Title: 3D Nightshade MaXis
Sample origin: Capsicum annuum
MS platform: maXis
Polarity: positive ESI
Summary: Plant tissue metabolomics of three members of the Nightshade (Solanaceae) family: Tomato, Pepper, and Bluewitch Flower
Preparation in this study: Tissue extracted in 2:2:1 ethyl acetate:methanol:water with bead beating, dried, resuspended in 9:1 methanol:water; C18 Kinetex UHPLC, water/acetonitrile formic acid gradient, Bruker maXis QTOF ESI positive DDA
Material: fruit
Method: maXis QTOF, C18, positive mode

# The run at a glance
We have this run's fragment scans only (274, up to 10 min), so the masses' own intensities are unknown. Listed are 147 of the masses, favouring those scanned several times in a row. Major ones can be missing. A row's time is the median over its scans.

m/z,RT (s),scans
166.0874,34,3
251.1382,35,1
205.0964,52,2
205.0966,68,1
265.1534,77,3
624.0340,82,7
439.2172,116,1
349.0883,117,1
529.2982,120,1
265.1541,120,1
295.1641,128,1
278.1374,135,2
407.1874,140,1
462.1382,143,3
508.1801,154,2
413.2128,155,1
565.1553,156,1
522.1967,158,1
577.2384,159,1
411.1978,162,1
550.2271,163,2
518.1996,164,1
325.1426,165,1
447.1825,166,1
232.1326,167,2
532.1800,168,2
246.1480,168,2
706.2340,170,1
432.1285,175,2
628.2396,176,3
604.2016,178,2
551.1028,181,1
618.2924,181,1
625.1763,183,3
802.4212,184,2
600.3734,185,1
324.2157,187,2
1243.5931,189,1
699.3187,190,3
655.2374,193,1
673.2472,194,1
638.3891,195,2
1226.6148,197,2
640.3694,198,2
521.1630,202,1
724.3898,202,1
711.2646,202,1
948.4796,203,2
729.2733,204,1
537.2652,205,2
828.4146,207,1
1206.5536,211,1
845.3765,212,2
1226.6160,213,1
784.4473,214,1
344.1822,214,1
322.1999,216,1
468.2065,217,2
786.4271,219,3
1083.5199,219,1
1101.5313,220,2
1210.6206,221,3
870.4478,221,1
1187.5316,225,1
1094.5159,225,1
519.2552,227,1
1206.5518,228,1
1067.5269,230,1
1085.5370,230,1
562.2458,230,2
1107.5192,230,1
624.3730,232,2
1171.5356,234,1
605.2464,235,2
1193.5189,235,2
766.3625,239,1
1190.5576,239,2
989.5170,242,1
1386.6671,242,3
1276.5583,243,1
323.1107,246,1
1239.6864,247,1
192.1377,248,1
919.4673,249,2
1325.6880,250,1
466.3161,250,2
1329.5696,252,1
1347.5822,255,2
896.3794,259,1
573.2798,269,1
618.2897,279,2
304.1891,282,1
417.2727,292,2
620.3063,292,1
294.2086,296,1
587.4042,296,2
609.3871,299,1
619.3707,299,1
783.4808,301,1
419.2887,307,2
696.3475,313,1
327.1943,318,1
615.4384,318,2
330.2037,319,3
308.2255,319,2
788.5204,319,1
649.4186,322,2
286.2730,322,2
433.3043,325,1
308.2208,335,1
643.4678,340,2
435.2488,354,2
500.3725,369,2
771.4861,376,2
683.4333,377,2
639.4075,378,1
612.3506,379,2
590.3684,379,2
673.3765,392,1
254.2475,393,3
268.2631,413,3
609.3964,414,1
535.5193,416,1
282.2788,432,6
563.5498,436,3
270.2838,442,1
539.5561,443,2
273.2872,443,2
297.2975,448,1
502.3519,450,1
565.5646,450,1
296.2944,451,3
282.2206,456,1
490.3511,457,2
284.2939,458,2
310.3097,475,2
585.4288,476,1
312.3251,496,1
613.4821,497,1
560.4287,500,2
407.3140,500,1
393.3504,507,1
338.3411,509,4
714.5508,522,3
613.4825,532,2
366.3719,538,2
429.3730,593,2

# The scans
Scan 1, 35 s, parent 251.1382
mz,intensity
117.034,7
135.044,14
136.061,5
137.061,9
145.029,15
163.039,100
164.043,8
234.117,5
Likely Caffeoyl putrescin, NCCCCNC(=O)C=Cc1ccc(O)c(O)c1 (C13H18N2O3, [M+H]+). Likely class: Cinnamic acids and derivatives.
Possible structures for C13H18N2O3 [M+H]+ (probability): 0.87 Caffeoyl putrescin, NCCCCNC(=O)C=Cc1ccc(O)c(O)c1 | 0.13 not listed

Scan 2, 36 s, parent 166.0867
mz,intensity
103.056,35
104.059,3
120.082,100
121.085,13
Putatively Phenylalanine (C9H11NO2, [M+H]+): NC(Cc1ccccc1)C(=O)O

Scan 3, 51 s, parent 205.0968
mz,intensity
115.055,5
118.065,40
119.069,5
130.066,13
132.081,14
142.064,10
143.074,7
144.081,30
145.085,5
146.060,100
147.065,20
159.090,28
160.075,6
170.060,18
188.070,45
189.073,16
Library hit: Tryptophan; C11H12N2O2; [M+H]+; NC(Cc1c[nH]c2ccccc12)C(=O)O. (Organoheterocyclic compounds > Indoles and derivatives)

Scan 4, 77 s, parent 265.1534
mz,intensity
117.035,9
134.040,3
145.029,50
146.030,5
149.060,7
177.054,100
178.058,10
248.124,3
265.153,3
Feruloylputrescine, C14H20N2O3, [M+H]+, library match (level 2). SMILES COc1cc(C=CC(=O)NCCCCN)ccc1O

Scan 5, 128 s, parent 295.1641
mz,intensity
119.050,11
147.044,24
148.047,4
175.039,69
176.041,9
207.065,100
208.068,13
Likely Sinapoylputrescine, COc1cc(C=CC(=O)NCCCCN)cc(OC)c1O (C15H22N2O4, [M+H]+).
Possible structures for C15H22N2O4 [M+H]+ (probability): 0.77 Sinapoylputrescine, COc1cc(C=CC(=O)NCCCCN)cc(OC)c1O | 0.23 not listed

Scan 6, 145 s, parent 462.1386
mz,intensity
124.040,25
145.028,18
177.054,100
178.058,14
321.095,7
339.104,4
Likely formula C22H23NO10 ([M+H]+, ion C22H24NO10+).
Possible structures for C22H23NO10 [M+H]+ (probability): 0.10 COc1cc(C=CC(=O)OCC2OC(OC(=O)c3cccnc3)C(O)C(O)C2O)ccc1O (in silico) | 0.06 COc1cc(C=CC(=O)OCC2OC([n+]3cccc(C(=O)[O-])c3)C(O)C(O)C2O)ccc1O (in silico) | 0.84 not listed

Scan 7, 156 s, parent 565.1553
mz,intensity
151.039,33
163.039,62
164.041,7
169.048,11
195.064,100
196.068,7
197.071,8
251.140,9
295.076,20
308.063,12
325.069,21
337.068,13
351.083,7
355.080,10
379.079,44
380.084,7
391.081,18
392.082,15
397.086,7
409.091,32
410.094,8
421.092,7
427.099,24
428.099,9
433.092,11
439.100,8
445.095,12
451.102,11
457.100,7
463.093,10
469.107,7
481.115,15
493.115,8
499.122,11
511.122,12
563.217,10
Mass differences fit 3 H2O to 511.122. Likely Isoschaftoside, O=c1cc(-c2ccc(O)cc2)oc2c(C3OC(CO)C(O)C(O)C3O)c(O)c(C3OCC(O)C(O)C3O)c(O)c12 or a close isomer (C26H28O14, [M+H]+). Likely class: Flavonoids.
Possible structures for C26H28O14 [M+H]+ (probability): 0.29 Isoschaftoside, O=c1cc(-c2ccc(O)cc2)oc2c(C3OC(CO)C(O)C(O)C3O)c(O)c(C3OCC(O)C(O)C3O)c(O)c12 | 0.19 Schaftoside, O=c1cc(-c2ccc(O)cc2)oc2c(C3OCC(O)C(O)C3O)c(O)c(C3OC(CO)C(O)C(O)C3O)c(O)c12 | 0.06 O=c1c(C2OCC(O)C(O)C2O)c(-c2ccc(O)cc2)oc2cc(O)c(C3OC(CO)C(O)C(O)C3O)c(O)c12 | 0.05 Apigenin 6-C-glucoside 8-C-arabinoside, O=c1cc(-c2ccc(O)cc2)oc2c(C3OC(CO)C(O)C3O)c(O)c(C3OC(CO)C(O)C(O)C3O)c(O)c12 | 0.05 O=c1cc(-c2ccc(O)cc2)oc2c(C3OC(CO)C(O)C(O)C3O)c(O)c(C3OC(CO)C(O)C3O)c(O)c12 | 0.36 not listed

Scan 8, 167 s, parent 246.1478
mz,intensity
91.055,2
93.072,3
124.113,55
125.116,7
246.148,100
Tentatively 3beta-Benzoyloxytropane, CN1C2CCC1CC(OC(=O)c1ccccc1)C2 (C15H19NO2, [M+H]+).
Possible structures for C15H19NO2 [M+H]+ (probability): 0.65 3beta-Benzoyloxytropane, CN1C2CCC1CC(OC(=O)c1ccccc1)C2 | 0.35 not listed

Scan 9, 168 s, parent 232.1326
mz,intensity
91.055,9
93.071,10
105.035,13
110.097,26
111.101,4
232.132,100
Likely [(1R,5S)-8-azabicyclo[3.2.1]octan-3-yl] benzoate, O=C(OC1CC2CCC(C1)N2)c1ccccc1 (C14H17NO2, [M+H]+).
Possible structures for C14H17NO2 [M+H]+ (probability): 0.70 [(1R,5S)-8-azabicyclo[3.2.1]octan-3-yl] benzoate, O=C(OC1CC2CCC(C1)N2)c1ccccc1 | 0.30 not listed

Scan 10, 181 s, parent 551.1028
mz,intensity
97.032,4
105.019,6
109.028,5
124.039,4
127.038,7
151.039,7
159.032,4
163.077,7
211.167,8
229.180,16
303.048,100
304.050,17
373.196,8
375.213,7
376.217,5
Likely Quercetin 3-O-malonylglucoside, O=C(O)CC(=O)OCC1OC(Oc2c(-c3ccc(O)c(O)c3)oc3cc(O)cc(O)c3c2=O)C(O)C(O)C1O or a close isomer (C24H22O15, [M+H]+).

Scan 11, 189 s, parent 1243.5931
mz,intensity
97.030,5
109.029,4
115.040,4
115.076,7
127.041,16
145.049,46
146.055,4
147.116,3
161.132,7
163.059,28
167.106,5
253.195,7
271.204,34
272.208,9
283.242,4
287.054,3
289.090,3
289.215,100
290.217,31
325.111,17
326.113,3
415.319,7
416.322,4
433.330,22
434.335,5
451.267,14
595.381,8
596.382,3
Tentatively CC1CCC2(OC1)OC1CC3C4CCC5CC(OC6OC(CO)C(O)C(OC7OC(CO)C(OC8OC(CO)C(O)C(OC9OC(CO)C(O)C(O)C9O)C8OC8OC(CO)C(O)C(O)C8O)C(O)C7O)C6O)C(O)CC5(C)C4CCC3(C)C1C2C or a related isomer (C57H94O29, [M+H]+). Likely class: Steroids and steroid derivatives.

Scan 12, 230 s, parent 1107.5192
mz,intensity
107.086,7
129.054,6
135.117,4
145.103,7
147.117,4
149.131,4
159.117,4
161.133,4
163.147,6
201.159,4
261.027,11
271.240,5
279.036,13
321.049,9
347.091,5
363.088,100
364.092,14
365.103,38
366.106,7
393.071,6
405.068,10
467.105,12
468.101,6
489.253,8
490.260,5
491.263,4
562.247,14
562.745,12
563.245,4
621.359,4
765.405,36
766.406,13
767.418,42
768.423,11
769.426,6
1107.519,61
Tentatively Capsianoside ii, C=CC(C)(CCC=C(C)CCC=C(C)CCC=C(C)COC1OC(C)C(O)C(OC2OC(COC3OC(C)C(O)C(O)C3O)C(O)C(O)C2O)C1O)OC1OC(CO)C(O)C(O)C1OC1OC(CO)C(O)C(O)C1O or a related isomer (C50H84O25, [M+Na]+). Likely class: Prenol lipids.

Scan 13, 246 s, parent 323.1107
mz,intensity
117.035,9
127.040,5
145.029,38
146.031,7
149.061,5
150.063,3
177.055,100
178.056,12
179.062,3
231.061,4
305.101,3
Mass differences fit C6H10O4 to 177.055. Tentatively COc1cc(C=CC(=O)OC2C(C)OC(O)C(O)C2O)ccc1O or a related isomer (C16H20O8, [M+H-H2O]+). A better scan would help confirm this.
Possible structures for C16H20O8 [M+H-H2O]+ (probability): 0.33 COc1cc(C=CC(=O)OC2C(C)OC(O)C(O)C2O)ccc1O | 0.05 COc1cc(C=CC(=O)OC2C(O)C(C)OC(O)C2O)ccc1O | 0.05 COc1cc(C=CC(=O)OC2C(O)OC(C)C(O)C2O)ccc1O | 0.57 not listed

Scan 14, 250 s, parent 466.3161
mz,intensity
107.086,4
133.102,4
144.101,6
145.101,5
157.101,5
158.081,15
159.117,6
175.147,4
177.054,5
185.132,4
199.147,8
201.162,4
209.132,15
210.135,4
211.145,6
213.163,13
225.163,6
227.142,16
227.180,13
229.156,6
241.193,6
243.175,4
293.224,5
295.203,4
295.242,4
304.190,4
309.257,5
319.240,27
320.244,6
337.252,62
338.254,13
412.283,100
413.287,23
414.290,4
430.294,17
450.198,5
Level 3: C26H43NO6 | [M+H]+ | glycocholic acid or isomer | C12(C)C(O)CC3C(C(O)CC4CC(O)CCC43C)C1CCC2C(C)CCC(=O)NCC(=O)O. Belongs to Lipids and lipid-like molecules > Steroids and steroid derivatives.

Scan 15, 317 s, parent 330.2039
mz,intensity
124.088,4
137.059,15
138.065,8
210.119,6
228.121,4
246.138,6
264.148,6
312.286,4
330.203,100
Tentatively Dihydrocapsaicin, COc1cc(CNC(=O)CCCCCCC(C)C)ccc1O (C18H29NO3, [M+Na]+).
Possible structures for C18H29NO3 [M+Na]+ (probability): 0.56 Dihydrocapsaicin, COc1cc(CNC(=O)CCCCCCC(C)C)ccc1O | 0.13 n-vanillyldecanamide, CCCCCCCCCC(=O)NCc1ccc(O)c(OC)c1 | 0.04 N-[(4-hydroxy-3-methoxyphenyl)methyl]-7-methylnonanamide, CCC(C)CCCCCC(=O)NCc1ccc(O)c(OC)c1 | 0.27 not listed

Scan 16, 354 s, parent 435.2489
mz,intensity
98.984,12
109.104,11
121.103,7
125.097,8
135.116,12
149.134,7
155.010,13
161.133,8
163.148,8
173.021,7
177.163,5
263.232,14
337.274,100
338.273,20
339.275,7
Mass differences fit H3PO4 to 337.274. A weak lead: LPA 18:2, C21H39O7P, [M+H]+.

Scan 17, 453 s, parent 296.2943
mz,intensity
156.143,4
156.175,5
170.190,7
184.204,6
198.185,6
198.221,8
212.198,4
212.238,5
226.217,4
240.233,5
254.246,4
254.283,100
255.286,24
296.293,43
Mass differences fit C2H2O to 254.283. Likely formula C19H37NO ([M+H]+, ion C19H38NO+).
Possible structures for C19H37NO [M+H]+ (probability): 0.19 CCCCCCCCC=CCCCCCCCNC(C)=O (in silico) | 0.81 not listed

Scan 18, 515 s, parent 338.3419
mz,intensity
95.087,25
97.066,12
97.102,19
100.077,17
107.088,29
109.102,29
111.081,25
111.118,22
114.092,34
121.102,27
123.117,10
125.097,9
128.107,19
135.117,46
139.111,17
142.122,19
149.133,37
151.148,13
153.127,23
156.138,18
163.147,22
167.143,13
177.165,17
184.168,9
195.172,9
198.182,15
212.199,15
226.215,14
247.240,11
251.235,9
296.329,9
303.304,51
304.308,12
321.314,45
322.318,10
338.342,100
[M+H]+ of FA 22:1 amide, C22H43NO.

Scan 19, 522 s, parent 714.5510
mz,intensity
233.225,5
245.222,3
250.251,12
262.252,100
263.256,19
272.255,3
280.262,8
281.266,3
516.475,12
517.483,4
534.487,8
A weak lead: HexCer 34:2;O3, C40H75NO9, [M+H]+.

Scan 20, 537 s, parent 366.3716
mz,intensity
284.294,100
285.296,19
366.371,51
Tentatively N-cyclohexyloctadecanamide, CCCCCCCCCCCCCCCCCC(=O)NC1CCCCC1 or a related isomer (C24H47NO, [M+H]+).

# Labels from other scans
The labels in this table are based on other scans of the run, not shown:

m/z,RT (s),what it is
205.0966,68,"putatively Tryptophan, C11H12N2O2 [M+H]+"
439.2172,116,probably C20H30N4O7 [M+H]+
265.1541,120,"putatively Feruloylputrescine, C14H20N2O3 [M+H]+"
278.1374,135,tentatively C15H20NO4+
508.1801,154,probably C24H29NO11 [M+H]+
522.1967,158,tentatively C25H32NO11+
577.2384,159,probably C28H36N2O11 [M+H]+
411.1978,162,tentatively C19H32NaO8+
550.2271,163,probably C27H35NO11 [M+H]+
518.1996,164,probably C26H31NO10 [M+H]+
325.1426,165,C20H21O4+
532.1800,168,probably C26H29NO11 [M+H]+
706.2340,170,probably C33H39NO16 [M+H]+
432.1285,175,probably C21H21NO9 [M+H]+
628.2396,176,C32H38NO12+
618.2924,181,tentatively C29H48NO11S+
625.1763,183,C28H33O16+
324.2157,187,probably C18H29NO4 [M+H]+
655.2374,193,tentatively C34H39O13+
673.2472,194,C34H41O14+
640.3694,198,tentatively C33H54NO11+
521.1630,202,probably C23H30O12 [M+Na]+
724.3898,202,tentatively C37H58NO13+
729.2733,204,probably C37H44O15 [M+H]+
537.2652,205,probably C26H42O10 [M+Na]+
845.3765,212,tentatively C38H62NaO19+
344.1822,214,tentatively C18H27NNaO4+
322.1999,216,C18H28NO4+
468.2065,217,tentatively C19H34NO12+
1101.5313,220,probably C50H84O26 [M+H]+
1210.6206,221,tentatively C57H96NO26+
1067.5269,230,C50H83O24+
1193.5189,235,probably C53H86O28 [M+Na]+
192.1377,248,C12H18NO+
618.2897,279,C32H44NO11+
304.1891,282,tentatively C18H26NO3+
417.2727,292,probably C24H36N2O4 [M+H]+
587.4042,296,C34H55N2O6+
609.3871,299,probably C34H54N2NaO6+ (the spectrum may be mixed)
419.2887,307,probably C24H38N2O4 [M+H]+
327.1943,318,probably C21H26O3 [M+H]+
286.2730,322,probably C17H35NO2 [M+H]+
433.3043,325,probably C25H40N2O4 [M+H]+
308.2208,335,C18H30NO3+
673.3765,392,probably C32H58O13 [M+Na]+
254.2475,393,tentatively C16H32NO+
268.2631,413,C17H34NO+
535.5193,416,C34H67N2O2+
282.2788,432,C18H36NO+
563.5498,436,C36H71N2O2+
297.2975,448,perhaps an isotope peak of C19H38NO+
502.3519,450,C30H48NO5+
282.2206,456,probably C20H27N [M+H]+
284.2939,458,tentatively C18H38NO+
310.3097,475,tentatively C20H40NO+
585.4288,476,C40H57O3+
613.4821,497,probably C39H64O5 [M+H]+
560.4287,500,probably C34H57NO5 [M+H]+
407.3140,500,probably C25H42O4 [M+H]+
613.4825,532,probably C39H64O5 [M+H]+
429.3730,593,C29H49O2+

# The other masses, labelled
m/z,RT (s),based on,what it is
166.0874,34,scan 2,"putatively Phenylalanine, C9H11NO2 [M+H]+"
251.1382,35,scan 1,"likely Caffeoyl putrescin, C13H18N2O3 [M+H]+"
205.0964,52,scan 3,"putatively Tryptophan, C11H12N2O2 [M+H]+"
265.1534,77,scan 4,"putatively Feruloylputrescine, C14H20N2O3 [M+H]+"
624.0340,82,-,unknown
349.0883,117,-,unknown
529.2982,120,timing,probably [2M+H]+ of the molecule that gives 265.1541 (putatively Feruloylputrescine)
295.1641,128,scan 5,"likely Sinapoylputrescine, C15H22N2O4 [M+H]+"
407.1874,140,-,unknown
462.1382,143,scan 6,probably C22H23NO10 [M+H]+
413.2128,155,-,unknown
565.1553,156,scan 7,"likely Isoschaftoside or an isomer, C26H28O14 [M+H]+"
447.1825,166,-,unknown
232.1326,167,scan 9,"likely [(1R,5S)-8-azabicyclo[3.2.1]octan-3-yl] benzoate, C14H17NO2 [M+H]+"
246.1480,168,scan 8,"tentatively 3beta-Benzoyloxytropane, C15H19NO2 [M+H]+"
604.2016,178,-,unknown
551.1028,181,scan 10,"likely Quercetin 3-O-malonylglucoside or an isomer, C24H22O15 [M+H]+"
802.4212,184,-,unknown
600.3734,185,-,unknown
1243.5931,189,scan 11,"tentatively CC1CCC2(OC1)OC1CC3C4CCC5CC(OC6OC(CO)C(O)C(OC7OC(CO)C(OC8OC(CO)C(O)C(OC9OC(CO)C(O)C(O)C9O)C8OC8OC(CO)C(O)C(O)C8O)C(O)C7O)C6O)C(O)CC5(C)C4CCC3(C)C1C2C or an isomer, C57H94O29 [M+H]+"
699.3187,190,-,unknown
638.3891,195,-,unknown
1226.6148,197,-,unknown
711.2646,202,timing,probably [M+H-H2O]+ of the molecule that gives 729.2733 (C37H44O15)
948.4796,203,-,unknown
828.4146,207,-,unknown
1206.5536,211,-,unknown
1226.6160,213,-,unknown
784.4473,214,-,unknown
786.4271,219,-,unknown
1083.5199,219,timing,probably [M+H-H2O]+ of the molecule that gives 1101.5313 (C50H84O26)
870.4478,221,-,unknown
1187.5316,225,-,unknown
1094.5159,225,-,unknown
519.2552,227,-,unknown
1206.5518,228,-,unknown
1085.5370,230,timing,probably [M+H]+ of the molecule that gives 1107.5192 (tentatively Capsianoside ii or an isomer)
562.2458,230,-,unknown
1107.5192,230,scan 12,"tentatively Capsianoside ii or an isomer, C50H84O25 [M+Na]+"
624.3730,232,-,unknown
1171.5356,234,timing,probably [M+H]+ of the molecule that gives 1193.5189 (C53H86O28)
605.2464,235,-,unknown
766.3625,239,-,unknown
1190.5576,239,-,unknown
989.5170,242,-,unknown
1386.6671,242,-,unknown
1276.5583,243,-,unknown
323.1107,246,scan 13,"tentatively COc1cc(C=CC(=O)OC2C(C)OC(O)C(O)C2O)ccc1O or an isomer, C16H20O8 [M+H-H2O]+"
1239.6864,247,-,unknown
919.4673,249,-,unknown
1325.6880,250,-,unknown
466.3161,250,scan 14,"tentatively glycocholic acid or an isomer, C26H43NO6 [M+H]+"
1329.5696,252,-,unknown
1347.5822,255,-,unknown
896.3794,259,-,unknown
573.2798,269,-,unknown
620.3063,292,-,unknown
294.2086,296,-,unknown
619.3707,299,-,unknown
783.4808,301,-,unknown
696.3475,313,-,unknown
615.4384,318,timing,probably [2M+H]+ of the molecule that gives 330.2037 (tentatively Dihydrocapsaicin)
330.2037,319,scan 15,"tentatively Dihydrocapsaicin, C18H29NO3 [M+Na]+"
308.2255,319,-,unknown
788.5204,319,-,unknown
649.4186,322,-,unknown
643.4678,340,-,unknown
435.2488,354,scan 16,"tentatively LPA 18:2, C21H39O7P [M+H]+"
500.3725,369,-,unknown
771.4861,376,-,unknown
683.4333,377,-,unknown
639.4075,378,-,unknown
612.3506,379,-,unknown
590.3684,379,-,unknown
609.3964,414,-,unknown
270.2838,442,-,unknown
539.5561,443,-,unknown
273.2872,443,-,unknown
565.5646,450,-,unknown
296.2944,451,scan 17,probably C19H37NO [M+H]+
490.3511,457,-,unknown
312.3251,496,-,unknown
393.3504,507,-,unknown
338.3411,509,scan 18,"FA 22:1 amide, C22H43NO [M+H]+, usually a lab contaminant"
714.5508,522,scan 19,"tentatively HexCer 34:2;O3, C40H75NO9 [M+H]+"
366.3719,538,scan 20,"tentatively N-cyclohexyloctadecanamide or an isomer, C24H47NO [M+H]+, usually a lab contaminant"

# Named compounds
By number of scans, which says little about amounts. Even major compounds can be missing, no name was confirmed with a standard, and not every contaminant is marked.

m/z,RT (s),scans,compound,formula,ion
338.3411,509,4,"FA 22:1 amide, usually a lab contaminant",C22H43NO,[M+H]+
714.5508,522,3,tentatively HexCer 34:2;O3,C40H75NO9,[M+H]+
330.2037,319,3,tentatively Dihydrocapsaicin,C18H29NO3,[M+Na]+
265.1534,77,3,putatively Feruloylputrescine,C14H20N2O3,[M+H]+
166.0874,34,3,putatively Phenylalanine,C9H11NO2,[M+H]+
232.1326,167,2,"likely [(1R,5S)-8-azabicyclo[3.2.1]octan-3-yl] benzoate",C14H17NO2,[M+H]+
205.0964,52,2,putatively Tryptophan,C11H12N2O2,[M+H]+
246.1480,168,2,tentatively 3beta-Benzoyloxytropane,C15H19NO2,[M+H]+
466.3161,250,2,tentatively glycocholic acid or an isomer,C26H43NO6,[M+H]+
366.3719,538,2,"tentatively N-cyclohexyloctadecanamide or an isomer, usually a lab contaminant",C24H47NO,[M+H]+
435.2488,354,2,tentatively LPA 18:2,C21H39O7P,[M+H]+
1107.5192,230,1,tentatively Capsianoside ii or an isomer,C50H84O25,[M+Na]+
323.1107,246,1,tentatively COc1cc(C=CC(=O)OC2C(C)OC(O)C(O)C2O)ccc1O or an isomer,C16H20O8,[M+H-H2O]+
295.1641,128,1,likely Sinapoylputrescine,C15H22N2O4,[M+H]+
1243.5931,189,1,tentatively CC1CCC2(OC1)OC1CC3C4CCC5CC(OC6OC(CO)C(O)C(OC7OC(CO)C(OC8OC(CO)C(O)C(OC9OC(CO)C(O)C(O)C9O)C8OC8OC(CO)C(O)C(O)C8O)C(O)C7O)C6O)C(O)CC5(C)C4CCC3(C)C1C2C or an isomer,C57H94O29,[M+H]+
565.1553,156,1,likely Isoschaftoside or an isomer,C26H28O14,[M+H]+
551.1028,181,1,likely Quercetin 3-O-malonylglucoside or an isomer,C24H22O15,[M+H]+
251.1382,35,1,likely Caffeoyl putrescin,C13H18N2O3,[M+H]+